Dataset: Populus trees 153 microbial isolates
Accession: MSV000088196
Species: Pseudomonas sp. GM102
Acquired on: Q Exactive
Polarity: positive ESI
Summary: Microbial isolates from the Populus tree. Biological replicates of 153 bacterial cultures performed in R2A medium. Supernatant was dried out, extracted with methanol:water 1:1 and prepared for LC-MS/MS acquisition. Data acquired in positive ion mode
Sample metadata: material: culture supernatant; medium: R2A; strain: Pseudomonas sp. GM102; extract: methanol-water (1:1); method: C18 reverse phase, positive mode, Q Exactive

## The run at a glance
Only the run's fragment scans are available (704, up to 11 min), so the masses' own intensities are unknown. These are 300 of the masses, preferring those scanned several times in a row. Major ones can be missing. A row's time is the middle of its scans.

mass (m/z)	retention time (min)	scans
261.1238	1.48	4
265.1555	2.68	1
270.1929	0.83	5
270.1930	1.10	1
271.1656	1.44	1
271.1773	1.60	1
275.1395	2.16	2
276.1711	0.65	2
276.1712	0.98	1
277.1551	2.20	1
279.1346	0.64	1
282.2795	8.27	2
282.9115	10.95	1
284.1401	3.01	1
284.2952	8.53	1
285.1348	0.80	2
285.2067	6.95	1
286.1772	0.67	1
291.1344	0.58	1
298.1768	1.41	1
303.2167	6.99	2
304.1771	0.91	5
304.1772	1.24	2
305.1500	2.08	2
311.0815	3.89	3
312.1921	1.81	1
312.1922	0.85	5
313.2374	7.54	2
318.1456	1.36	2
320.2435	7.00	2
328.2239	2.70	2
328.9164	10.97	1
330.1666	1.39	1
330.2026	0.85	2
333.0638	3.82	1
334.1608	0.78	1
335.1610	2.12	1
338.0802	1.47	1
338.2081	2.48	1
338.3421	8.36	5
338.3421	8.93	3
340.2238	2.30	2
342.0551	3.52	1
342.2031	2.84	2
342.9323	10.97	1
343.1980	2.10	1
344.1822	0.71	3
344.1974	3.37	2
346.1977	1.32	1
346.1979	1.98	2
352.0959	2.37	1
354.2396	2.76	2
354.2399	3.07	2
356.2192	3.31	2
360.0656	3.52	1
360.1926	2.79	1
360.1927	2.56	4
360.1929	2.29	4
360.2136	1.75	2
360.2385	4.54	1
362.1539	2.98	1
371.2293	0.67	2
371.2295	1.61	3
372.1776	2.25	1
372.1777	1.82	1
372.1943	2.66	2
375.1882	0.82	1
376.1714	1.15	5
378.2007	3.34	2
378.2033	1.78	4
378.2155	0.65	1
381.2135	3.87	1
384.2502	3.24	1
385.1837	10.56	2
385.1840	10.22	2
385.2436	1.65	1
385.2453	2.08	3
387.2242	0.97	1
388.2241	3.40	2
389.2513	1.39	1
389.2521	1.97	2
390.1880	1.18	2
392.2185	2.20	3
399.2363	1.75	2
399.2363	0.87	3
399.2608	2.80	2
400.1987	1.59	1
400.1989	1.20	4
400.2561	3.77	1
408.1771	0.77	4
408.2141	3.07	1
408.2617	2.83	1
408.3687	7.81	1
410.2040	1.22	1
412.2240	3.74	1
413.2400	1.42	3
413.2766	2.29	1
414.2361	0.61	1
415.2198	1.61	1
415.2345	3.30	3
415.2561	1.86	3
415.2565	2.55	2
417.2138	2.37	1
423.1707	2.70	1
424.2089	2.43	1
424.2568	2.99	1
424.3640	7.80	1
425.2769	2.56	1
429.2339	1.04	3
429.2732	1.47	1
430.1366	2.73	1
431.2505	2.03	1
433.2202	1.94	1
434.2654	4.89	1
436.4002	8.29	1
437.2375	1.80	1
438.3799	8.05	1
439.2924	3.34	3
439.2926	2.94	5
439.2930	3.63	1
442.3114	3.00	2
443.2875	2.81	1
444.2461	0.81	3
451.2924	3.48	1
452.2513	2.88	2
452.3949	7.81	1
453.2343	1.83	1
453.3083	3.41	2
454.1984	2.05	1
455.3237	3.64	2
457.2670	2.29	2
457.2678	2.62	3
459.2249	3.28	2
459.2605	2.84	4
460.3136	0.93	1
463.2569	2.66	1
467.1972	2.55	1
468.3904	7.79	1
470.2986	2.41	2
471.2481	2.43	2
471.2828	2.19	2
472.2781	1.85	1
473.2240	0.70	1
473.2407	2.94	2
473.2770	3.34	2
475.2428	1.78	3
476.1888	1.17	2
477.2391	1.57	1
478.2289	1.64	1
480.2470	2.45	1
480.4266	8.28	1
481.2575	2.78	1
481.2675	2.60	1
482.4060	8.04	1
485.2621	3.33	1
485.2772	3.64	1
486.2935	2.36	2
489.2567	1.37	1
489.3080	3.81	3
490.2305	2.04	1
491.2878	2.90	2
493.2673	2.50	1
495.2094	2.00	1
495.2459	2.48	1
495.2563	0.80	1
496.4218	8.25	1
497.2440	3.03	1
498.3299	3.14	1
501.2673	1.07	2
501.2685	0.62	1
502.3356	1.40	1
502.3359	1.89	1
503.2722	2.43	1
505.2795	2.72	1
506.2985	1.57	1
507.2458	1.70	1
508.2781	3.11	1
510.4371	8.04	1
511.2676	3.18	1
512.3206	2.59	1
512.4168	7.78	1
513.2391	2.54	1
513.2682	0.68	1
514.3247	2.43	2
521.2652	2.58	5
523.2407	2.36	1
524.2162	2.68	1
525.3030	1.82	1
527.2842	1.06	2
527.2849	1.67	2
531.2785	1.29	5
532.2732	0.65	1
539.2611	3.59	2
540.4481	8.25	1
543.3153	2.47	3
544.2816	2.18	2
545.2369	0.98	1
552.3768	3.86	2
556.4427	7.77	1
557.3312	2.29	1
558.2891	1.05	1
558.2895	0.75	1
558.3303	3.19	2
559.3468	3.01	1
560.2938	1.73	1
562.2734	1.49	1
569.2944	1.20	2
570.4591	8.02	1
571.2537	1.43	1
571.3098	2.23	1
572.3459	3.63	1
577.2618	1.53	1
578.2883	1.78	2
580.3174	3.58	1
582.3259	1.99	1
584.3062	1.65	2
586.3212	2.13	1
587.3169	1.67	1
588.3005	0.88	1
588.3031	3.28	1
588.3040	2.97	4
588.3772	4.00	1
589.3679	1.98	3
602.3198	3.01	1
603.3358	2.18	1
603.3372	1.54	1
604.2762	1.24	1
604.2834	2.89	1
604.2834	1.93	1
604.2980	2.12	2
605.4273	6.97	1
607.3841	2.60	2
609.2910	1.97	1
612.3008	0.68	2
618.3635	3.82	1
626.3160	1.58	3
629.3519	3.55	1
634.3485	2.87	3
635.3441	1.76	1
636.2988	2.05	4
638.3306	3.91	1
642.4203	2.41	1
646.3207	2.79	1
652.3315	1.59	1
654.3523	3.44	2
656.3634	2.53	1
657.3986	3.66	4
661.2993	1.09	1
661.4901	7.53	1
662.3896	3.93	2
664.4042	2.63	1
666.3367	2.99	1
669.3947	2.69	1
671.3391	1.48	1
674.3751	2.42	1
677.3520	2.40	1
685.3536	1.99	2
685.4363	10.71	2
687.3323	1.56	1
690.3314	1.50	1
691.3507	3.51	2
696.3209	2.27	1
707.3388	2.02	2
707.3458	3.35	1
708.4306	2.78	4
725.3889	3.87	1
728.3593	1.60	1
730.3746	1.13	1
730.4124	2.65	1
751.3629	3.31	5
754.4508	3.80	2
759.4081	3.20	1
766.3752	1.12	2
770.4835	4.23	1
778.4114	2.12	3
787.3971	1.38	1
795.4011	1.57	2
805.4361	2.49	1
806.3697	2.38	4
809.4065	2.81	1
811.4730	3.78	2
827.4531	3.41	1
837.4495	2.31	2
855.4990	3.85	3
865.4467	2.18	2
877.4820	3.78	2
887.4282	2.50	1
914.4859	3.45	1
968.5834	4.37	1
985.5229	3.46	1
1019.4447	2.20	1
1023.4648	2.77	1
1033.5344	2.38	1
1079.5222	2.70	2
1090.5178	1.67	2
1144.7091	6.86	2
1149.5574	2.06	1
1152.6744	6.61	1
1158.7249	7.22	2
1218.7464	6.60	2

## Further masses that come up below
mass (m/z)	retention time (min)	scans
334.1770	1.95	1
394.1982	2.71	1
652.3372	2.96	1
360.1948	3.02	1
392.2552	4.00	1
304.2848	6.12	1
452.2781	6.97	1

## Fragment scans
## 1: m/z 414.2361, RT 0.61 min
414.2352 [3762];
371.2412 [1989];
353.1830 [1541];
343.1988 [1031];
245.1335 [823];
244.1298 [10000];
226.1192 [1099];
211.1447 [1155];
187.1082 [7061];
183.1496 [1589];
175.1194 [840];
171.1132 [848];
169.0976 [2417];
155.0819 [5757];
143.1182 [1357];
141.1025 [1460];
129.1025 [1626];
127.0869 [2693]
Tentatively CC(N)C(=O)NC(C(=O)NCC(=O)N1CCCC1C(=O)NC(C)C(=O)O)C(C)C or a related isomer (C18H31N5O6, [M+H]+). (p = 0.69). Class: Polypeptides.
Fragment ions:
127.0869 = C6H11N2O+
141.1025 = C7H13N2O+
143.1182 = C7H15N2O+
155.0819 = C7H11N2O2+
169.0976 = C8H13N2O2+
171.1132 = C8H15N2O2+
175.1194 = C6H15N4O2+
183.1496 = C10H19N2O+
187.1082 = C8H15N2O3+
211.1447 = C11H19N2O2+
226.1192 = C10H16N3O3+ (loss of C8H16N2O3)
244.1298 = C10H18N3O4+ (loss of C8H14N2O2)
343.1988 = C15H27N4O5+ (loss of C3H5NO)
353.1830 = C16H25N4O5+ (loss of C2H7NO)
414.2352 = C18H32N5O6+ (precursor)

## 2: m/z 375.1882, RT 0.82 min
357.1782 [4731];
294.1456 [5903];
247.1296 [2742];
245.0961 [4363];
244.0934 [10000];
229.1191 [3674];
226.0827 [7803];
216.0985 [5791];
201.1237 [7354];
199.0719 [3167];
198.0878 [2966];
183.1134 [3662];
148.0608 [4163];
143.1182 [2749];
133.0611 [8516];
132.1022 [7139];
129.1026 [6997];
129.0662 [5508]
Tentatively Glu-Asn-Ile, CCC(C)C(NC(=O)C(CC(N)=O)NC(=O)C(N)CCC(=O)O)C(=O)O or a related isomer (C15H26N4O7, [M+H]+). (p = 0.51).
Fragment ions:
129.0662 = C5H9N2O2+
132.1022 = C6H14NO2+
133.0611 = C4H9N2O3+
143.1182 = C7H15N2O+
148.0608 = C5H10NO4+
183.1134 = C9H15N2O2+ (loss of C6H12N2O5)
198.0878 = C8H12N3O3+ (loss of C7H15NO4)
199.0719 = C8H11N2O4+ (loss of C7H16N2O3)
201.1237 = C9H17N2O3+ (loss of C6H10N2O4)
216.0985 = C8H14N3O4+ (loss of C7H13NO3)
226.0827 = C9H12N3O4+ (loss of C6H15NO3)
229.1191 = C10H17N2O4+ (loss of C5H10N2O3)
244.0934 = C9H14N3O5+ (loss of C6H13NO2)
247.1296 = C10H19N2O5+ (loss of C5H8N2O2)
294.1456 = C14H20N3O4+
357.1782 = C15H25N4O6+ (loss of H2O)

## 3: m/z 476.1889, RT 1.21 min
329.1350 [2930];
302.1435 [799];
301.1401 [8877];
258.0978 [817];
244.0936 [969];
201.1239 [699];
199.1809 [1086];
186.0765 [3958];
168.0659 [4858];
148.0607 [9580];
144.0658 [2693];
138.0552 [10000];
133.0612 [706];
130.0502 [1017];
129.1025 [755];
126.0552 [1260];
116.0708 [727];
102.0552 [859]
[M+H]+ of C19H29N3O11. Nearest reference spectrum (anNAM)-Ae, CC(=O)NC1C2OCC(O2)C(O)C1OC(C)C(=O)NC(C)C(=O)NC(CCC(=O)O)C(=O)O; the fit is partial, so an isomer is as likely.
Fragment ions:
102.0552 = C4H8NO2+
116.0708 = C5H10NO2+
126.0552 = C6H8NO2+
130.0502 = C5H8NO3+
138.0552 = C7H8NO2+
144.0658 = C6H10NO3+
148.0607 = C5H10NO4+
168.0659 = C8H10NO3+
186.0765 = C8H12NO4+
258.0978 = C11H16NO6+
301.1401 = C13H21N2O6+ (loss of C6H9NO5)
329.1350 = C14H21N2O7+ (loss of C5H9NO4)

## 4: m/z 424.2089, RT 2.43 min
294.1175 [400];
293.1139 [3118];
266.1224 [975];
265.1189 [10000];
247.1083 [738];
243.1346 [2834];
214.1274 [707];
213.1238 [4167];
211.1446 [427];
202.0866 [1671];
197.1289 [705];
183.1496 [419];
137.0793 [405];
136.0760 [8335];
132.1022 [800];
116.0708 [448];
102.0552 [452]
Tentatively Tyr-Leu-Glu, CC(C)CC(NC(=O)C(N)Cc1ccc(O)cc1)C(=O)NC(CCC(=O)O)C(=O)O or a related isomer (C20H29N3O7, [M+H]+). (p = 0.51).
Fragment ions:
102.0552 = C4H8NO2+
116.0708 = C5H10NO2+
132.1022 = C6H14NO2+
136.0760 = C8H10NO+
183.1496 = C10H19N2O+
197.1289 = C10H17N2O2+
202.0866 = C12H12NO2+
211.1446 = C11H19N2O2+
213.1238 = C10H17N2O3+
243.1346 = C11H19N2O4+ (loss of C9H11NO3)
247.1083 = C13H15N2O3+ (loss of C7H15NO4)
265.1189 = C13H17N2O4+ (loss of C7H13NO3)
293.1139 = C14H17N2O5+ (loss of C6H13NO2)

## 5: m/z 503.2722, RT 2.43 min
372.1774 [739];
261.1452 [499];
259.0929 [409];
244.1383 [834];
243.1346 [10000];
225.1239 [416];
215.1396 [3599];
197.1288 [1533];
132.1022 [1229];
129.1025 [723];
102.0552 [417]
Tentatively CC(C)CC(N)C(=O)NC(CCC(=O)O)C(=O)NC(CCC(=O)O)C(=O)NC(CC(C)C)C(=O)O or a related isomer (C22H38N4O9, [M+H]+). (p = 0.51). Class: Polypeptides.
Fragment ions:
102.0552 = C4H8NO2+
132.1022 = C6H14NO2+
197.1288 = C10H17N2O2+
215.1396 = C10H19N2O3+
225.1239 = C11H17N2O3+
243.1346 = C11H19N2O4+
259.0929 = C10H15N2O6+
261.1452 = C11H21N2O5+
372.1774 = C16H26N3O7+ (loss of C6H13NO2)
Chance of each structure for C22H38N4O9 [M+H]+:
CC(C)CC(N)C(=O)NC(CCC(=O)O)C(=O)NC(CCC(=O)O)C(=O)NC(CC(C)C)C(=O)O 0.16
something else 0.84

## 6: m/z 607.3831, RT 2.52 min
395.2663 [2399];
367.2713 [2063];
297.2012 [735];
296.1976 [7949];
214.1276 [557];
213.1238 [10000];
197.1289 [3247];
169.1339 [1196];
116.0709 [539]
Tentatively CC(C)C(NC(=O)C1CCCN1)C(=O)NC(C(=O)NC(C(=O)N1CCCC1C(=O)N1CCCC1C(=O)O)C(C)C)C(C)C or a related isomer (C30H50N6O7, [M+H]+). (p = 0.65). Class: Polypeptides.
Fragment ions:
116.0709 = C5H10NO2+
169.1339 = C9H17N2O+
197.1289 = C10H17N2O2+
213.1238 = C10H17N2O3+
296.1976 = C15H26N3O3+
367.2713 = C19H35N4O3+
395.2663 = C20H35N4O4+

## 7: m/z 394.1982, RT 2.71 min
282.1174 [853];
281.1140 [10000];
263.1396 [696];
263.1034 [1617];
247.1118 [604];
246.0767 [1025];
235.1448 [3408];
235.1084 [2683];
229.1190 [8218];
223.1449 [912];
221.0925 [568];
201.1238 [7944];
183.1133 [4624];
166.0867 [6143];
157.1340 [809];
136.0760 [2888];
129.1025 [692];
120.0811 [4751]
Tentatively Leu-Asp-Phe, CC(C)CC(N)C(=O)NC(CC(=O)O)C(=O)NC(Cc1ccccc1)C(=O)O or a related isomer (C19H27N3O6, [M+H]+). (p = 0.51).
Fragment ions:
136.0760 = C8H10NO+
157.1340 = C8H17N2O+
166.0867 = C9H12NO2+
183.1133 = C9H15N2O2+
201.1238 = C9H17N2O3+ (loss of C10H11NO3)
221.0925 = C11H13N2O3+ (loss of C8H15NO3)
223.1449 = C12H19N2O2+ (loss of C7H9NO4)
229.1190 = C10H17N2O4+ (loss of C9H11NO2)
235.1084 = C12H15N2O3+ (loss of C7H13NO3)
235.1448 = C13H19N2O2+ (loss of C6H9NO4)
246.0767 = C13H12NO4+ (loss of C6H16N2O2)
247.1118 = C18H15O+
263.1034 = C13H15N2O4+ (loss of C6H13NO2)
263.1396 = C14H19N2O3+ (loss of C5H9NO3)
281.1140 = C13H17N2O5+ (loss of C6H11NO)

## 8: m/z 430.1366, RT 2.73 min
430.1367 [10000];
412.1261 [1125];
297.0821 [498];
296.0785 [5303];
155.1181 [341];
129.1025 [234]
Tentatively O=c1[nH]c(=O)c2nc(-c3c[nH]c4ccccc34)c(=O)n(CC(O)C(O)C(O)CO)c2[nH]1 (C19H19N5O7, [M+H]+). (p = 0.59). Class: Pteridines and derivatives.
Fragment ions:
296.0785 = C14H10N5O3+ (loss of C5H10O4)
412.1261 = C19H18N5O6+ (loss of H2O)
430.1367 = C19H20N5O7+ (precursor)
Chance of each structure for C19H19N5O7 [M+H]+:
O=c1[nH]c(=O)c2nc(-c3c[nH]c4ccccc34)c(=O)n(CC(O)C(O)C(O)CO)c2[nH]1 0.59
something else 0.41

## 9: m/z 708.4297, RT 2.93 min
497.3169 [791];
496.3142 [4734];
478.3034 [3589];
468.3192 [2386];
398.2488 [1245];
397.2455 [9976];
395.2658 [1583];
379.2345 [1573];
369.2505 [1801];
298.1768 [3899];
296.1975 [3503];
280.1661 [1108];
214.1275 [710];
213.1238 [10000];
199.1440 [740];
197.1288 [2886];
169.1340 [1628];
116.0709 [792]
[M+H]+ of C34H57N7O9; probably CC(C)C(NC(=O)C(NC(=O)C1CCCN1C(=O)C(N)C(C)O)C(C)C)C(=O)NC(C(=O)N1CCCC1C(=O)N1CCCC1C(=O)O)C(C)C or a near isomer. (p = 0.80). Class: Polypeptides.
Fragment ions:
116.0709 = C5H10NO2+
169.1340 = C9H17N2O+
197.1288 = C10H17N2O2+
199.1440 = C10H19N2O2+
213.1238 = C10H17N2O3+
280.1661 = C14H22N3O3+
296.1975 = C15H26N3O3+
369.2505 = C18H33N4O4+
397.2455 = C19H33N4O5+
468.3192 = C23H42N5O5+
496.3142 = C24H42N5O6+

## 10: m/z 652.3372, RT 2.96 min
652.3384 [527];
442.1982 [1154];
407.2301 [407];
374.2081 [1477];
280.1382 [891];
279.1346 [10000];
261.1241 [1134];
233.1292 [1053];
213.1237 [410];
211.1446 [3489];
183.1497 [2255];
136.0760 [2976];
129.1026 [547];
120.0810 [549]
Tentatively CC(C)CC(N)C(=O)N1CCCC1C(=O)NC(Cc1ccc(O)cc1)C(=O)N1CCCC1C(=O)NC(Cc1ccc(O)cc1)C(=O)O or a related isomer (C34H45N5O8, [M+H]+). (p = 0.51).
Fragment ions:
136.0760 = C8H10NO+
183.1497 = C10H19N2O+
211.1446 = C11H19N2O2+
213.1237 = C10H17N2O3+
233.1292 = C13H17N2O2+
261.1241 = C14H17N2O3+
279.1346 = C14H19N2O4+
374.2081 = C20H28N3O4+
407.2301 = C20H31N4O5+
442.1982 = C23H28N3O6+
652.3384 = C34H46N5O8+ (precursor)
Chance of each structure for C34H45N5O8 [M+H]+:
CC(C)CC(N)C(=O)N1CCCC1C(=O)NC(Cc1ccc(O)cc1)C(=O)N1CCCC1C(=O)NC(Cc1ccc(O)cc1)C(=O)O 0.24
CCC(C)C(N)C(=O)N1CCCC1C(=O)NC(Cc1ccc(O)cc1)C(=O)N1CCCC1C(=O)NC(Cc1ccc(O)cc1)C(=O)O (in silico) 0.04
something else 0.72

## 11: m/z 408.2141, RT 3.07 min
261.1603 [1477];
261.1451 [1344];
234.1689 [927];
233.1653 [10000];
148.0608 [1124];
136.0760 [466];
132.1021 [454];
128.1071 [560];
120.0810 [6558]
Tentatively Phe-Leu-Glu, CC(C)CC(NC(=O)C(N)Cc1ccccc1)C(=O)NC(CCC(=O)O)C(=O)O or a related isomer (C20H29N3O6, [M+H]+). (p = 0.53).
Fragment ions:
128.1071 = C7H14NO+
132.1021 = C6H14NO2+
136.0760 = C8H10NO+
148.0608 = C5H10NO4+
233.1653 = C14H21N2O+ (loss of C6H9NO5)
261.1451 = C11H21N2O5+ (loss of C9H9NO)
261.1603 = C15H21N2O2+ (loss of C5H9NO4)
Chance of each structure for C20H29N3O6 [M+H]+:
Phe-Leu-Glu, CC(C)CC(NC(=O)C(N)Cc1ccccc1)C(=O)NC(CCC(=O)O)C(=O)O 0.15
Phe-Ile-Glu, CCC(C)C(NC(=O)C(N)Cc1ccccc1)C(=O)NC(CCC(=O)O)C(=O)O 0.11
Ile-Phe-Glu, CCC(C)C(N)C(=O)NC(Cc1ccccc1)C(=O)NC(CCC(=O)O)C(=O)O 0.03
something else 0.71

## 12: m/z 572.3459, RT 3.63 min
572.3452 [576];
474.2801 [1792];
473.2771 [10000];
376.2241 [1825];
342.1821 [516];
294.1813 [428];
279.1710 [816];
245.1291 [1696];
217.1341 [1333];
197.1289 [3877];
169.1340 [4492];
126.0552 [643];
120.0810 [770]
Tentatively CC(C)CC(NC(=O)C(Cc1ccccc1)NC(=O)C1CCCN1C(=O)C1CCCN1C(=O)C(N)C(C)C)C(=O)O or a related isomer (C30H45N5O6, [M+H]+). (p = 0.58). Class: Polypeptides.
Fragment ions:
126.0552 = C6H8NO2+
169.1340 = C9H17N2O+
197.1289 = C10H17N2O2+
217.1341 = C13H17N2O+
245.1291 = C14H17N2O2+
279.1710 = C15H23N2O3+
294.1813 = C15H24N3O3+
342.1821 = C19H24N3O3+
376.2241 = C20H30N3O4+ (loss of C10H16N2O2)
473.2771 = C25H37N4O5+ (loss of C5H9NO)
572.3452 = C30H46N5O6+ (precursor)

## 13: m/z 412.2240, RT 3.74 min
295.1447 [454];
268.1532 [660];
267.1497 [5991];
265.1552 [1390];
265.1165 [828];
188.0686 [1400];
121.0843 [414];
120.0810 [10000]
[M+H]+ of C23H29N3O4; probably Phe-Phe-Val, CC(C)C(NC(=O)C(Cc1ccccc1)NC(=O)C(N)Cc1ccccc1)C(=O)O or a near isomer. (p = 0.73).
Fragment ions:
265.1552 = C14H21N2O3+ (loss of C9H9NO)
267.1497 = C17H19N2O+ (loss of C6H11NO3)
295.1447 = C18H19N2O2+ (loss of C5H11NO2)

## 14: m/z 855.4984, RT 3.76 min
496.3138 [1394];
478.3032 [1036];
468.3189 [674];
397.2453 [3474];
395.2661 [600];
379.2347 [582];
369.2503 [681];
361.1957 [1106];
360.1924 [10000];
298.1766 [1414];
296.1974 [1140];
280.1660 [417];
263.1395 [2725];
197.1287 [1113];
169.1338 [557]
Tentatively CC(C)C(NC(=O)C(NC(=O)C1CCCN1C(=O)C(N)C(C)O)C(C)C)C(=O)NC(C(=O)N1CCCC1C(=O)N1CCCC1C(=O)NC(Cc1ccccc1)C(=O)O)C(C)C or a related isomer (C43H66N8O10, [M+H]+). (p = 0.63). Class: Polypeptides.
Fragment ions:
169.1338 = C9H17N2O+
197.1287 = C10H17N2O2+
263.1395 = C14H19N2O3+
280.1660 = C14H22N3O3+
296.1974 = C15H26N3O3+

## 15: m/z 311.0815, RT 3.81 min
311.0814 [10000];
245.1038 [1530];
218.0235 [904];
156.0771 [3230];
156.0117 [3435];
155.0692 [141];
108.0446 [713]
[M+H]+ of Sulfadimethoxine (C12H14N4O4S); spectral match. COc1cc(NS(=O)(=O)c2ccc(N)cc2)nc(OC)n1. Class: Benzenoids > Benzene and substituted derivatives.
Fragment ions:
108.0446 = C6H6NO+
156.0117 = C6H6NO2S+ (piece *S(=O)(=O)c1ccc(N)cc1)
156.0771 = C6H10N3O2+ (piece *Nc1cc(OC)nc(OC)n1)
218.0235 = C6H8N3O4S+ (piece *S(=O)(=O)Nc1cc(OC)nc(OC)n1)
245.1038 = C12H13N4O2+ (loss of H2O2S)
311.0814 = C12H15N4O4S+ (precursor)

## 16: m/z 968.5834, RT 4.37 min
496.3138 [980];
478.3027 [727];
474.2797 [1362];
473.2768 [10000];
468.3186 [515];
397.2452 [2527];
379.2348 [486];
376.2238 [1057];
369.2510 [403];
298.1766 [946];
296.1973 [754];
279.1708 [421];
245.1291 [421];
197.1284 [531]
Tentatively CC(C)CC(NC(=O)C(Cc1ccccc1)NC(=O)C1CCCN1C(=O)C1CCCN1C(=O)C(NC(=O)C(NC(=O)C(NC(=O)C1CCCN1C(=O)C(N)C(C)O)C(C)C)C(C)C)C(C)C)C(=O)O or a related isomer (C49H77N9O11, [M+H]+). (p = 0.50). Class: Polypeptides.
Fragment ions:
197.1284 = C10H17N2O2+
245.1291 = C14H17N2O2+
279.1708 = C15H23N2O3+
296.1973 = C15H26N3O3+
Chance of each structure for C49H77N9O11 [M+H]+:
CC(C)CC(NC(=O)C(Cc1ccccc1)NC(=O)C1CCCN1C(=O)C1CCCN1C(=O)C(NC(=O)C(NC(=O)C(NC(=O)C1CCCN1C(=O)C(N)C(C)O)C(C)C)C(C)C)C(C)C)C(=O)O 0.38
something else 0.62

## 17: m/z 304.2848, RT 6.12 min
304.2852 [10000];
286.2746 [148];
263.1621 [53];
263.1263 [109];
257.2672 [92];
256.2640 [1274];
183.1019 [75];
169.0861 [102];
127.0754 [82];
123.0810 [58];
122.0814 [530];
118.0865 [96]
Tentatively N,N-bis(2-hydroxyethyl)tridecan-1-amine oxide, CCCCCCCCCCCCC[N+]([O-])(CCO)CCO or a related isomer (C17H37NO3, [M+H]+). (p = 0.67). Class: Organonitrogen compounds.
Fragment ions:
118.0865 = C5H12NO2+ (loss of C12H26O)
122.0814 = C4H12NO3+ (loss of C13H26)
123.0810 = C8H11O+
127.0754 = C7H11O2+
256.2640 = C16H34NO+ (loss of CH4O2)
286.2746 = C17H36NO2+ (loss of H2O)
304.2852 = C17H38NO3+ (precursor)

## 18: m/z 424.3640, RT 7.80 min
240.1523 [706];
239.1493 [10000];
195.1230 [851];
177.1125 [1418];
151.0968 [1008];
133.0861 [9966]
[M+NH4]+ of C22H46O6; probably Laureth-5, CCCCCCCCCCCCOCCOCCOCCOCCOCCO or a near isomer. (p = 0.79). Class: Organooxygen compounds.
Fragment ions:
151.0968 = C6H15O4+
195.1230 = C8H19O5+
239.1493 = C10H23O6+ (loss of C12H27N)
Chance of each structure for C22H46O6 [M+NH4]+:
Laureth-5, CCCCCCCCCCCCOCCOCCOCCOCCOCCO 0.44
CCCCCCCCCCC(C)OCCOCCOCCOCCOCCO 0.17
CCCCCCCCCC(CC)OCCOCCOCCOCCOCCO 0.04
CCCCCCCC(CCCC)OCCOCCOCCOCCOCCO 0.03
something else 0.32

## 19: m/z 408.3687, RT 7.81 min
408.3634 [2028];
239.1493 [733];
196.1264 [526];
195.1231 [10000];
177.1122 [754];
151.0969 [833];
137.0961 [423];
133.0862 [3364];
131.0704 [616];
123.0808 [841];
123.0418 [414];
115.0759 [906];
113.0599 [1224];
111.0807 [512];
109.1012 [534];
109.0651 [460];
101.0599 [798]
Tentatively 2-[2-[2-(2-tetradecoxyethoxy)ethoxy]ethoxy]ethanol, CCCCCCCCCCCCCCOCCOCCOCCOCCO or a related isomer (C22H46O5, [M+NH4]+). (p = 0.67).
Fragment ions:
101.0599 = C5H9O2+
109.0651 = C7H9O+
109.1012 = C8H13+
111.0807 = C7H11O+
113.0599 = C6H9O2+
115.0759 = C6H11O2+
123.0808 = C8H11O+
131.0704 = C6H11O3+
137.0961 = C9H13O+
151.0969 = C6H15O4+
195.1231 = C8H19O5+

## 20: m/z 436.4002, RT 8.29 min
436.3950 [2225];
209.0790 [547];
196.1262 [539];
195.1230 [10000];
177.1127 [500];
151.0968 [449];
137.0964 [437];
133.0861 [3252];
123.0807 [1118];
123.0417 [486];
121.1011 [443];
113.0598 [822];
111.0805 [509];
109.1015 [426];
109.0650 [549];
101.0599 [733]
Tentatively 2-[2-[2-(2-hexadecoxyethoxy)ethoxy]ethoxy]ethanol, CCCCCCCCCCCCCCCCOCCOCCOCCOCCO or a related isomer (C24H50O5, [M+NH4]+). (p = 0.68). Class: Organooxygen compounds.
Fragment ions:
101.0599 = C5H9O2+
109.0650 = C7H9O+
109.1015 = C8H13+
111.0805 = C7H11O+
113.0598 = C6H9O2+
121.1011 = C9H13+
123.0807 = C8H11O+
137.0964 = C9H13O+
151.0968 = C6H15O4+
195.1230 = C8H19O5+
436.3950 = C24H54NO5+ (precursor)

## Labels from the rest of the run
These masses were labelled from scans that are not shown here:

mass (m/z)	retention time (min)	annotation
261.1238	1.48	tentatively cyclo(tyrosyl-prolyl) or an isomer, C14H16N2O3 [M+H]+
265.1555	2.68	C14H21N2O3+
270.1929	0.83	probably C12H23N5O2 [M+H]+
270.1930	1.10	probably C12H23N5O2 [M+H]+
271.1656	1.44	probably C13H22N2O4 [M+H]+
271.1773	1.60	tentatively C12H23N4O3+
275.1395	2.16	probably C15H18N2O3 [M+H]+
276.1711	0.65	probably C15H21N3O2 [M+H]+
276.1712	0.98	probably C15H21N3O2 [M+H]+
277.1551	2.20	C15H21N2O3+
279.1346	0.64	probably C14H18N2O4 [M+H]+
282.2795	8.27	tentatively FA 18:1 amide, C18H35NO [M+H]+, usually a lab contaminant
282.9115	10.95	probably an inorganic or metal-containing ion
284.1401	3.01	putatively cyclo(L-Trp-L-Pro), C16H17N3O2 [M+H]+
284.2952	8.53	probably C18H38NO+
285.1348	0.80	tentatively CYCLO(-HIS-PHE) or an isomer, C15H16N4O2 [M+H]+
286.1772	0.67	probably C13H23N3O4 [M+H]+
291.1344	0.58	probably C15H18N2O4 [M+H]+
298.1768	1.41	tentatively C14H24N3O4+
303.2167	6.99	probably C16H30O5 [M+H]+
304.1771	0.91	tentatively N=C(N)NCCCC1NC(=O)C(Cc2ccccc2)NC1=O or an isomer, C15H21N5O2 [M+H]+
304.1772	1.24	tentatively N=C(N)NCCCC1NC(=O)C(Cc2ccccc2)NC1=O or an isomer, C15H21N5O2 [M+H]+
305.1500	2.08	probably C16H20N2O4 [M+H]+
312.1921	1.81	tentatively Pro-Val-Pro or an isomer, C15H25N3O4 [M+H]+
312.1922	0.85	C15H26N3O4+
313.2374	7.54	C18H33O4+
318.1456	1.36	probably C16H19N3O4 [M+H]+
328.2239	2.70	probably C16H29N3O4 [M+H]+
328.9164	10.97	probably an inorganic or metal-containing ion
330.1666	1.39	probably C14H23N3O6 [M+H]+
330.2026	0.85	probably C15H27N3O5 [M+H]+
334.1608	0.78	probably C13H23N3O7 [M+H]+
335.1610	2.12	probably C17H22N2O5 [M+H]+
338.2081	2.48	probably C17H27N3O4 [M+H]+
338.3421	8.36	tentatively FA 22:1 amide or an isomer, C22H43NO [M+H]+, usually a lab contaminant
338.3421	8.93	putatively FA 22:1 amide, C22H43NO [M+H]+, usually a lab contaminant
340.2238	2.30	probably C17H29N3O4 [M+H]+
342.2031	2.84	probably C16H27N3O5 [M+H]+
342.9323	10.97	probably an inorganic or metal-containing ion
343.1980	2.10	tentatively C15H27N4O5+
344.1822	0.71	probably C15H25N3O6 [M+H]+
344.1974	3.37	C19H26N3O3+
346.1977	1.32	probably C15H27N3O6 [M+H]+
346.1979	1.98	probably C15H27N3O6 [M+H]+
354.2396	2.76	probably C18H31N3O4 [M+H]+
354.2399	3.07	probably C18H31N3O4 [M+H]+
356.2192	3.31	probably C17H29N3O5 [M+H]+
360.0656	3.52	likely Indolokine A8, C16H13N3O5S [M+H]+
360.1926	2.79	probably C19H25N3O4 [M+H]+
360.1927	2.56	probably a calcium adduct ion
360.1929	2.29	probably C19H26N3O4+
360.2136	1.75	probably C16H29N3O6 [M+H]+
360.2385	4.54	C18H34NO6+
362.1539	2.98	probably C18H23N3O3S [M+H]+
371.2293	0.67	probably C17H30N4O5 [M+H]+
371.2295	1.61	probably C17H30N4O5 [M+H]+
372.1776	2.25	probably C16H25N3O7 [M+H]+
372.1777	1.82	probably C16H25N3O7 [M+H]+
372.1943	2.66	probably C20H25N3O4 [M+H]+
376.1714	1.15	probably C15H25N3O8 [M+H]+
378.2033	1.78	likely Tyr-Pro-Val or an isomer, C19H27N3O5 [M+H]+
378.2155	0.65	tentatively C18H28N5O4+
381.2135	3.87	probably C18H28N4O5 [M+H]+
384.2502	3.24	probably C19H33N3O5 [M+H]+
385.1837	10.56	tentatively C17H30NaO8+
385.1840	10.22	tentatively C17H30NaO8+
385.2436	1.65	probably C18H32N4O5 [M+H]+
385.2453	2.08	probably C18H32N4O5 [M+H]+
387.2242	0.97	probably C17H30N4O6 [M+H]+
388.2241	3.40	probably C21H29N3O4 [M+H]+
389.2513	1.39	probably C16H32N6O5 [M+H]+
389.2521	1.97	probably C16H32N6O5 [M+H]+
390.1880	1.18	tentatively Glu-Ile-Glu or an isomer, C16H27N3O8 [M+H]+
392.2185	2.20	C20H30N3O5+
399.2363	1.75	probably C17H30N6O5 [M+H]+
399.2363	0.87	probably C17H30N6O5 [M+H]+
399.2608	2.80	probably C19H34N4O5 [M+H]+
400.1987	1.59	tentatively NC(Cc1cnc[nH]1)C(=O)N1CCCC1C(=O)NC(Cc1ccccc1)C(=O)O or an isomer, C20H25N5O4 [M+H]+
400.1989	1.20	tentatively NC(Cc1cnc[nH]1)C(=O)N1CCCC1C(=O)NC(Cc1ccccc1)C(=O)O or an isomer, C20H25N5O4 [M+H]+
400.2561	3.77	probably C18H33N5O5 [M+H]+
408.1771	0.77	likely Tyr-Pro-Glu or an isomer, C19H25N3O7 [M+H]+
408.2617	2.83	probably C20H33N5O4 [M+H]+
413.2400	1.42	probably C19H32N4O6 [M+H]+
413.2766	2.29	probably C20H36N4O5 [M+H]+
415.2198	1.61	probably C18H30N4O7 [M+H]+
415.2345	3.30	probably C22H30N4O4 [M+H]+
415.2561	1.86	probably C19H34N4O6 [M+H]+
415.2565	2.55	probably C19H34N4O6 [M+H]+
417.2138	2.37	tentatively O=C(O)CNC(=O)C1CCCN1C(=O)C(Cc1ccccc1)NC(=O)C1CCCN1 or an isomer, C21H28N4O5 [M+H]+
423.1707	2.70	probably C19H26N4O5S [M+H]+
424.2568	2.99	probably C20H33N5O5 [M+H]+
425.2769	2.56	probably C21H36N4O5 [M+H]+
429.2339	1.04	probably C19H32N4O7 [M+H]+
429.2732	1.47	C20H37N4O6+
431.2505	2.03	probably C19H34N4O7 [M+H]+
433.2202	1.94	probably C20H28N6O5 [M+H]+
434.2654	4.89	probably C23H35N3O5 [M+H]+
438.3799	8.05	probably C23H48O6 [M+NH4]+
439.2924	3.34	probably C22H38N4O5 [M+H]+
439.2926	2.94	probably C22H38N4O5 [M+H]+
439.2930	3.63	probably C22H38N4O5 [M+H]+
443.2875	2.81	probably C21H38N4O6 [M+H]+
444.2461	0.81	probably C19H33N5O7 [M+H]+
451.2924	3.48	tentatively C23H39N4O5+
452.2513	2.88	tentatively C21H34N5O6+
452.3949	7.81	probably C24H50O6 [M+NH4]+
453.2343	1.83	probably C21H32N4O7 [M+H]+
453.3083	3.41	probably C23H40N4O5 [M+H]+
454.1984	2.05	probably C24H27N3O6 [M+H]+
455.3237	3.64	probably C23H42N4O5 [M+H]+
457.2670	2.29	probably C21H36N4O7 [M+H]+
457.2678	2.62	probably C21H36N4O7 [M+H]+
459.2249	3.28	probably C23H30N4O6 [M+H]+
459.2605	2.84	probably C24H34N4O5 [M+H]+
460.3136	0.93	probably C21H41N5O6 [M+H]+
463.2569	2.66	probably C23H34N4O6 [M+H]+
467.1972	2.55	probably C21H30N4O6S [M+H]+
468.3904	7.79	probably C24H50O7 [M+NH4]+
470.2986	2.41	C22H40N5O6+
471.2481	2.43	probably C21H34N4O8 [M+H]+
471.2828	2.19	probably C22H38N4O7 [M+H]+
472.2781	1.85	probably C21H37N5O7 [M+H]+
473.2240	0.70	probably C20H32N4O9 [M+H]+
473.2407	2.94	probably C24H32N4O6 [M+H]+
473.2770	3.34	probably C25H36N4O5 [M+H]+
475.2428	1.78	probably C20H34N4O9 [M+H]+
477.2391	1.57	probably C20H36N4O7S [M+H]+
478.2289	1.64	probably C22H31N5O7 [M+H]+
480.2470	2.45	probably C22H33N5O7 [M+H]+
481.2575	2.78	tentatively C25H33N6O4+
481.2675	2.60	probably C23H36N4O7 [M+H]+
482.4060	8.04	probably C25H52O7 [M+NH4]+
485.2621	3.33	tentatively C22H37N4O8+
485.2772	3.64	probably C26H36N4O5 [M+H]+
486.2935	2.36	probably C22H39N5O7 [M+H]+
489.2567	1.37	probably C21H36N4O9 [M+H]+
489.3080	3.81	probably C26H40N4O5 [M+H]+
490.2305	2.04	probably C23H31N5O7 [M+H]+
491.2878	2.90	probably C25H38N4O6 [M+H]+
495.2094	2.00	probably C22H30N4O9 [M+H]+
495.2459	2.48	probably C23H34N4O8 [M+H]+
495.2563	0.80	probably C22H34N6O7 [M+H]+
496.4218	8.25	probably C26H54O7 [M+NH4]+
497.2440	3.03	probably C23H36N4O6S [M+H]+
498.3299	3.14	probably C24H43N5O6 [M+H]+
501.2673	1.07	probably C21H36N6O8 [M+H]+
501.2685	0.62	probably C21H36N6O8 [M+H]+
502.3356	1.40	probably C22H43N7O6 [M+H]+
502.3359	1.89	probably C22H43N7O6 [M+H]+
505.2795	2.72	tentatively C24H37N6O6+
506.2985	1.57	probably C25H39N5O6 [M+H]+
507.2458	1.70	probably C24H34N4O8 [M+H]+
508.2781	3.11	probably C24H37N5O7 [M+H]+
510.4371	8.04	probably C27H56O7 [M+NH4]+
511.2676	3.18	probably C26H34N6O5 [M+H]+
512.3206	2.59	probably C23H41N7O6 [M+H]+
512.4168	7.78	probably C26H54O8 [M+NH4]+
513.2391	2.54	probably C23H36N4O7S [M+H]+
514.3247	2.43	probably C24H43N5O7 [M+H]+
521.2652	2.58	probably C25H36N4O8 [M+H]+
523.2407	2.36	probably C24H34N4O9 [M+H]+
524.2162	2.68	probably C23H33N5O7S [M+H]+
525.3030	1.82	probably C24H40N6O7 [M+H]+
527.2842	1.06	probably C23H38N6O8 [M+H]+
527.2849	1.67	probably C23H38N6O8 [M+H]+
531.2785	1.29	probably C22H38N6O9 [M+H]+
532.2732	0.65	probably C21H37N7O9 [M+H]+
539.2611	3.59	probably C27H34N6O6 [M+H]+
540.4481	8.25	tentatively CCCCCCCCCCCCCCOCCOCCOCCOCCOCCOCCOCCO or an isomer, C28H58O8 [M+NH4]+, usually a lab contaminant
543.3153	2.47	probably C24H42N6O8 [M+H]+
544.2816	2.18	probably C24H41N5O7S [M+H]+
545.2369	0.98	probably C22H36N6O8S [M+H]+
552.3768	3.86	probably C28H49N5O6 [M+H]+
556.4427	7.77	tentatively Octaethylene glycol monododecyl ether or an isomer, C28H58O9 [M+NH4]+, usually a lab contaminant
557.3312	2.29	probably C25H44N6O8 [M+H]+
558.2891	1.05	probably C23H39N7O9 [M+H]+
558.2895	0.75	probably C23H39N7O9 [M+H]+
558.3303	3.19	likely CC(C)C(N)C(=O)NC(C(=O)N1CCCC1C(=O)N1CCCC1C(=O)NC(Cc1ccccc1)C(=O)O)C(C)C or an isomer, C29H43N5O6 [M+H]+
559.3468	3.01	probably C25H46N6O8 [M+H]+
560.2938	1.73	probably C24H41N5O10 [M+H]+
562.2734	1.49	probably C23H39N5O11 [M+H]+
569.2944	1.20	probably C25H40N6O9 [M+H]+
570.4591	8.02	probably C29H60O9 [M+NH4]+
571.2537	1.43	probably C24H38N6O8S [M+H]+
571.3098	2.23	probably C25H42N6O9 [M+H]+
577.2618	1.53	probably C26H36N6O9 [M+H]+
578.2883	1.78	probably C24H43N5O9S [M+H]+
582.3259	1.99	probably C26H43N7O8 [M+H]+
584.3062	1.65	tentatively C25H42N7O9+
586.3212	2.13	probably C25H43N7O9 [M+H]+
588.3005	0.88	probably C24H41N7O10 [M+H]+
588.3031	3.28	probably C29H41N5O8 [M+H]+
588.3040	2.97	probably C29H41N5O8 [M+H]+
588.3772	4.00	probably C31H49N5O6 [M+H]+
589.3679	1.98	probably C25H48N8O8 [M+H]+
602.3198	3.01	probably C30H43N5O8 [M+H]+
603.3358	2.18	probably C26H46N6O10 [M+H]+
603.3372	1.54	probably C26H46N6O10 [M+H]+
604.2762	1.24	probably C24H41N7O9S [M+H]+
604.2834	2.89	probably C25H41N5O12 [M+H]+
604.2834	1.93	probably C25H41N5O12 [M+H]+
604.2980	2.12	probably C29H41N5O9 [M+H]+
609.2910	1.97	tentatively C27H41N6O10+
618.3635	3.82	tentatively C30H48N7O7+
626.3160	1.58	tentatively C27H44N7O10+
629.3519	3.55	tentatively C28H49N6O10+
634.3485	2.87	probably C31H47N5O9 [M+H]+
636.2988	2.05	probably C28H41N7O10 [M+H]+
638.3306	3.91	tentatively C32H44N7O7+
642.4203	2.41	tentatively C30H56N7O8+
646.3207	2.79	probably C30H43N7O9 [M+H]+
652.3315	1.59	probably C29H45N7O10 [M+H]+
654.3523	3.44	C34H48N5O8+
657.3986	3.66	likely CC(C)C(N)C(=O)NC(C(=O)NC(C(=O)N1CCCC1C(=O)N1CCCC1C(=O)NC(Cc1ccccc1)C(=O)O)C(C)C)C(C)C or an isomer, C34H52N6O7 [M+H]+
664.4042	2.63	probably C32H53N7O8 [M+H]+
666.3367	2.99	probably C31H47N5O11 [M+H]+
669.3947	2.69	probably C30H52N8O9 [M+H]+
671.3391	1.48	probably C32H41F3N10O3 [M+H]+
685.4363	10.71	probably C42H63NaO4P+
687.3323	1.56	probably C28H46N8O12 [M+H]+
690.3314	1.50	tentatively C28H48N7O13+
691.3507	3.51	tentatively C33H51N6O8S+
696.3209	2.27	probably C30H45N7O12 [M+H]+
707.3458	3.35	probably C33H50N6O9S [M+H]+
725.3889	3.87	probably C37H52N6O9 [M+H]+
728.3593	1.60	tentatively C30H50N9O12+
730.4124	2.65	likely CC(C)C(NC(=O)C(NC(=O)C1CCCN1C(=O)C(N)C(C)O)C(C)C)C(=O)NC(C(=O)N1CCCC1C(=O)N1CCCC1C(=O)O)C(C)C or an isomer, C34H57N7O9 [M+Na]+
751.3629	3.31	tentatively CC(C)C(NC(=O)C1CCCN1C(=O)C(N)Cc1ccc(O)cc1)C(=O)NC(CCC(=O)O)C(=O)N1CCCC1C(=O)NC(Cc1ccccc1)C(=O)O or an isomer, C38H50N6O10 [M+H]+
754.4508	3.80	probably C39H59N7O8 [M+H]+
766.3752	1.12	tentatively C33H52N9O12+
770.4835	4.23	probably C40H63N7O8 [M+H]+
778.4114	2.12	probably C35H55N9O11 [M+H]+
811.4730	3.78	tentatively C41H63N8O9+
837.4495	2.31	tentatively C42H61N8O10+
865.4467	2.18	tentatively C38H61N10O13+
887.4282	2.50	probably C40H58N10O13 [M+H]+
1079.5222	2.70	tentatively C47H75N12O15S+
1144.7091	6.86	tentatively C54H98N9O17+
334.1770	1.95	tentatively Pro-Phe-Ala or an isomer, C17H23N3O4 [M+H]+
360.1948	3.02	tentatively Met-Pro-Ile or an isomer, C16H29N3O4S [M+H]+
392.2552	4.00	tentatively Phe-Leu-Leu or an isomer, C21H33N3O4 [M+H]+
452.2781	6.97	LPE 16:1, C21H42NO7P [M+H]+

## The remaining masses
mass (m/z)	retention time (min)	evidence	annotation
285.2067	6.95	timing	probably [M+H-H2O]+ of the molecule that gives 303.2167 (C16H30O5)
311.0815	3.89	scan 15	putatively Sulfadimethoxine, C12H14N4O4S [M+H]+, often an added standard
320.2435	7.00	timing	probably [M+NH4]+ of the molecule that gives 303.2167 (C16H30O5)
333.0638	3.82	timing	probably [M+Na]+ of the molecule that gives 311.0815 (putatively Sulfadimethoxine), often an added standard
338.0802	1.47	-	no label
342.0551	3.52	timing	probably [M+H-H2O]+ of the molecule that gives 360.0656 (likely Indolokine A8)
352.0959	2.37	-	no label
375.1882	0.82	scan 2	tentatively Glu-Asn-Ile or an isomer, C15H26N4O7 [M+H]+
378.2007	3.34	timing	probably [M+Na]+ of the molecule that gives 356.2192 (C17H29N3O5)
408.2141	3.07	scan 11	tentatively Phe-Leu-Glu or an isomer, C20H29N3O6 [M+H]+
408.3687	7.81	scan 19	tentatively 2-[2-[2-(2-tetradecoxyethoxy)ethoxy]ethoxy]ethanol or an isomer, C22H46O5 [M+NH4]+, usually a lab contaminant
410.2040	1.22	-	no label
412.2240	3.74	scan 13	likely Phe-Phe-Val or an isomer, C23H29N3O4 [M+H]+
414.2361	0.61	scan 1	tentatively CC(N)C(=O)NC(C(=O)NCC(=O)N1CCCC1C(=O)NC(C)C(=O)O)C(C)C or an isomer, C18H31N5O6 [M+H]+
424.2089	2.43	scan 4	tentatively Tyr-Leu-Glu or an isomer, C20H29N3O7 [M+H]+
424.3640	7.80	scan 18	likely Laureth-5 or an isomer, C22H46O6 [M+NH4]+, usually a lab contaminant
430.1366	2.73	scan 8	tentatively O=c1[nH]c(=O)c2nc(-c3c[nH]c4ccccc34)c(=O)n(CC(O)C(O)C(O)CO)c2[nH]1, C19H19N5O7 [M+H]+
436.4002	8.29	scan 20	tentatively 2-[2-[2-(2-hexadecoxyethoxy)ethoxy]ethoxy]ethanol or an isomer, C24H50O5 [M+NH4]+, usually a lab contaminant
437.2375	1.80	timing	probably [M+Na]+ of the molecule that gives 415.2561 (C19H34N4O6)
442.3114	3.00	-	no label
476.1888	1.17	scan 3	tentatively (anNAM)-Ae or an isomer, C19H29N3O11 [M+H]+
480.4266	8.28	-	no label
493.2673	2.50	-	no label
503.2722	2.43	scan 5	tentatively CC(C)CC(N)C(=O)NC(CCC(=O)O)C(=O)NC(CCC(=O)O)C(=O)NC(CC(C)C)C(=O)O or an isomer, C22H38N4O9 [M+H]+
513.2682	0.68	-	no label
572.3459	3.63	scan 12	tentatively CC(C)CC(NC(=O)C(Cc1ccccc1)NC(=O)C1CCCN1C(=O)C1CCCN1C(=O)C(N)C(C)C)C(=O)O or an isomer, C30H45N5O6 [M+H]+
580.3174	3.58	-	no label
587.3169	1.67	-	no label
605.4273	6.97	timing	probably [2M+H]+ of the molecule that gives 303.2167 (C16H30O5)
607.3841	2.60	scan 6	tentatively CC(C)C(NC(=O)C1CCCN1)C(=O)NC(C(=O)NC(C(=O)N1CCCC1C(=O)N1CCCC1C(=O)O)C(C)C)C(C)C or an isomer, C30H50N6O7 [M+H]+
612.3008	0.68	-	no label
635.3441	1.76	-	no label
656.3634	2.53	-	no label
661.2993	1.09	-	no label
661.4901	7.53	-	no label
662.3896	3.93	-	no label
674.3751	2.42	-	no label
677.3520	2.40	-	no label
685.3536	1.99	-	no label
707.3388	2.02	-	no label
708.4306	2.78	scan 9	likely CC(C)C(NC(=O)C(NC(=O)C1CCCN1C(=O)C(N)C(C)O)C(C)C)C(=O)NC(C(=O)N1CCCC1C(=O)N1CCCC1C(=O)O)C(C)C or an isomer, C34H57N7O9 [M+H]+
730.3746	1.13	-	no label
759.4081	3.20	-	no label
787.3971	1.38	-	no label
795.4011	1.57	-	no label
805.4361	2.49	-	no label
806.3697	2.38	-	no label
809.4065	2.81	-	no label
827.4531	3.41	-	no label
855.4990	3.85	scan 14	tentatively CC(C)C(NC(=O)C(NC(=O)C1CCCN1C(=O)C(N)C(C)O)C(C)C)C(=O)NC(C(=O)N1CCCC1C(=O)N1CCCC1C(=O)NC(Cc1ccccc1)C(=O)O)C(C)C or an isomer, C43H66N8O10 [M+H]+
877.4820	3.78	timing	probably [M+Na]+ of the molecule that gives 855.4990 (C43H66N8O10)
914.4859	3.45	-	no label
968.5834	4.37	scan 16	tentatively CC(C)CC(NC(=O)C(Cc1ccccc1)NC(=O)C1CCCN1C(=O)C1CCCN1C(=O)C(NC(=O)C(NC(=O)C(NC(=O)C1CCCN1C(=O)C(N)C(C)O)C(C)C)C(C)C)C(C)C)C(=O)O or an isomer, C49H77N9O11 [M+H]+
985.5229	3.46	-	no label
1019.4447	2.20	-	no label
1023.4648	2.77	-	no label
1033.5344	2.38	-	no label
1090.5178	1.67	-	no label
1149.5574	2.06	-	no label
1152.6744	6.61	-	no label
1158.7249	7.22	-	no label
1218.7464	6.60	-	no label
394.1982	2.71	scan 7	tentatively Leu-Asp-Phe or an isomer, C19H27N3O6 [M+H]+
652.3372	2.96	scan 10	tentatively CC(C)CC(N)C(=O)N1CCCC1C(=O)NC(Cc1ccc(O)cc1)C(=O)N1CCCC1C(=O)NC(Cc1ccc(O)cc1)C(=O)O or an isomer, C34H45N5O8 [M+H]+
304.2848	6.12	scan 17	tentatively N,N-bis(2-hydroxyethyl)tridecan-1-amine oxide or an isomer, C17H37NO3 [M+H]+, usually a lab contaminant

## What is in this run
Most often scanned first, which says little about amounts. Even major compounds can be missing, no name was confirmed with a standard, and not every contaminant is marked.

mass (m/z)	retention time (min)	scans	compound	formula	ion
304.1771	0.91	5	tentatively N=C(N)NCCCC1NC(=O)C(Cc2ccccc2)NC1=O or an isomer	C15H21N5O2	[M+H]+
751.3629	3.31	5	tentatively CC(C)C(NC(=O)C1CCCN1C(=O)C(N)Cc1ccc(O)cc1)C(=O)NC(CCC(=O)O)C(=O)N1CCCC1C(=O)NC(Cc1ccccc1)C(=O)O or an isomer	C38H50N6O10	[M+H]+
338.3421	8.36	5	tentatively FA 22:1 amide or an isomer, usually a lab contaminant	C22H43NO	[M+H]+
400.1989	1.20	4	tentatively NC(Cc1cnc[nH]1)C(=O)N1CCCC1C(=O)NC(Cc1ccccc1)C(=O)O or an isomer	C20H25N5O4	[M+H]+
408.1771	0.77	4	likely Tyr-Pro-Glu or an isomer	C19H25N3O7	[M+H]+
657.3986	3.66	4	likely CC(C)C(N)C(=O)NC(C(=O)NC(C(=O)N1CCCC1C(=O)N1CCCC1C(=O)NC(Cc1ccccc1)C(=O)O)C(C)C)C(C)C or an isomer	C34H52N6O7	[M+H]+
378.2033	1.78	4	likely Tyr-Pro-Val or an isomer	C19H27N3O5	[M+H]+
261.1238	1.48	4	tentatively cyclo(tyrosyl-prolyl) or an isomer	C14H16N2O3	[M+H]+
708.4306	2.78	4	likely CC(C)C(NC(=O)C(NC(=O)C1CCCN1C(=O)C(N)C(C)O)C(C)C)C(=O)NC(C(=O)N1CCCC1C(=O)N1CCCC1C(=O)O)C(C)C or an isomer	C34H57N7O9	[M+H]+
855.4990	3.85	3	tentatively CC(C)C(NC(=O)C(NC(=O)C1CCCN1C(=O)C(N)C(C)O)C(C)C)C(=O)NC(C(=O)N1CCCC1C(=O)N1CCCC1C(=O)NC(Cc1ccccc1)C(=O)O)C(C)C or an isomer	C43H66N8O10	[M+H]+
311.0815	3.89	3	putatively Sulfadimethoxine, often an added standard	C12H14N4O4S	[M+H]+
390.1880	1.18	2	tentatively Glu-Ile-Glu or an isomer	C16H27N3O8	[M+H]+
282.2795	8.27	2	tentatively FA 18:1 amide, usually a lab contaminant	C18H35NO	[M+H]+
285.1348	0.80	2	tentatively CYCLO(-HIS-PHE) or an isomer	C15H16N4O2	[M+H]+
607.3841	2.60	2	tentatively CC(C)C(NC(=O)C1CCCN1)C(=O)NC(C(=O)NC(C(=O)N1CCCC1C(=O)N1CCCC1C(=O)O)C(C)C)C(C)C or an isomer	C30H50N6O7	[M+H]+
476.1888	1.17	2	tentatively (anNAM)-Ae or an isomer	C19H29N3O11	[M+H]+
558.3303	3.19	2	likely CC(C)C(N)C(=O)NC(C(=O)N1CCCC1C(=O)N1CCCC1C(=O)NC(Cc1ccccc1)C(=O)O)C(C)C or an isomer	C29H43N5O6	[M+H]+
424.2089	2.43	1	tentatively Tyr-Leu-Glu or an isomer	C20H29N3O7	[M+H]+
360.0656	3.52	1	likely Indolokine A8	C16H13N3O5S	[M+H]+
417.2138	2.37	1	tentatively O=C(O)CNC(=O)C1CCCN1C(=O)C(Cc1ccccc1)NC(=O)C1CCCN1 or an isomer	C21H28N4O5	[M+H]+
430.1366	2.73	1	tentatively O=c1[nH]c(=O)c2nc(-c3c[nH]c4ccccc34)c(=O)n(CC(O)C(O)C(O)CO)c2[nH]1	C19H19N5O7	[M+H]+
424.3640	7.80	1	likely Laureth-5 or an isomer, usually a lab contaminant	C22H46O6	[M+NH4]+
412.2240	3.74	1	likely Phe-Phe-Val or an isomer	C23H29N3O4	[M+H]+
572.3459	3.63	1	tentatively CC(C)CC(NC(=O)C(Cc1ccccc1)NC(=O)C1CCCN1C(=O)C1CCCN1C(=O)C(N)C(C)C)C(=O)O or an isomer	C30H45N5O6	[M+H]+
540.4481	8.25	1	tentatively CCCCCCCCCCCCCCOCCOCCOCCOCCOCCOCCOCCO or an isomer, usually a lab contaminant	C28H58O8	[M+NH4]+
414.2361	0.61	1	tentatively CC(N)C(=O)NC(C(=O)NCC(=O)N1CCCC1C(=O)NC(C)C(=O)O)C(C)C or an isomer	C18H31N5O6	[M+H]+
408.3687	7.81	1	tentatively 2-[2-[2-(2-tetradecoxyethoxy)ethoxy]ethoxy]ethanol or an isomer, usually a lab contaminant	C22H46O5	[M+NH4]+
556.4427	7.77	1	tentatively Octaethylene glycol monododecyl ether or an isomer, usually a lab contaminant	C28H58O9	[M+NH4]+
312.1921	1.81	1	tentatively Pro-Val-Pro or an isomer	C15H25N3O4	[M+H]+
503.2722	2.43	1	tentatively CC(C)CC(N)C(=O)NC(CCC(=O)O)C(=O)NC(CCC(=O)O)C(=O)NC(CC(C)C)C(=O)O or an isomer	C22H38N4O9	[M+H]+
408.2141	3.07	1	tentatively Phe-Leu-Glu or an isomer	C20H29N3O6	[M+H]+
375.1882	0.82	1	tentatively Glu-Asn-Ile or an isomer	C15H26N4O7	[M+H]+
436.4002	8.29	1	tentatively 2-[2-[2-(2-hexadecoxyethoxy)ethoxy]ethoxy]ethanol or an isomer, usually a lab contaminant	C24H50O5	[M+NH4]+
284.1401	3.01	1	putatively cyclo(L-Trp-L-Pro)	C16H17N3O2	[M+H]+
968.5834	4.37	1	tentatively CC(C)CC(NC(=O)C(Cc1ccccc1)NC(=O)C1CCCN1C(=O)C1CCCN1C(=O)C(NC(=O)C(NC(=O)C(NC(=O)C1CCCN1C(=O)C(N)C(C)O)C(C)C)C(C)C)C(C)C)C(=O)O or an isomer	C49H77N9O11	[M+H]+
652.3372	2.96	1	tentatively CC(C)CC(N)C(=O)N1CCCC1C(=O)NC(Cc1ccc(O)cc1)C(=O)N1CCCC1C(=O)NC(Cc1ccc(O)cc1)C(=O)O or an isomer	C34H45N5O8	[M+H]+
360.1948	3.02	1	tentatively Met-Pro-Ile or an isomer	C16H29N3O4S	[M+H]+
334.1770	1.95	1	tentatively Pro-Phe-Ala or an isomer	C17H23N3O4	[M+H]+
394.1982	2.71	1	tentatively Leu-Asp-Phe or an isomer	C19H27N3O6	[M+H]+
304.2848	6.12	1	tentatively N,N-bis(2-hydroxyethyl)tridecan-1-amine oxide or an isomer, usually a lab contaminant	C17H37NO3	[M+H]+
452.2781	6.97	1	LPE 16:1	C21H42NO7P	[M+H]+
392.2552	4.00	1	tentatively Phe-Leu-Leu or an isomer	C21H33N3O4	[M+H]+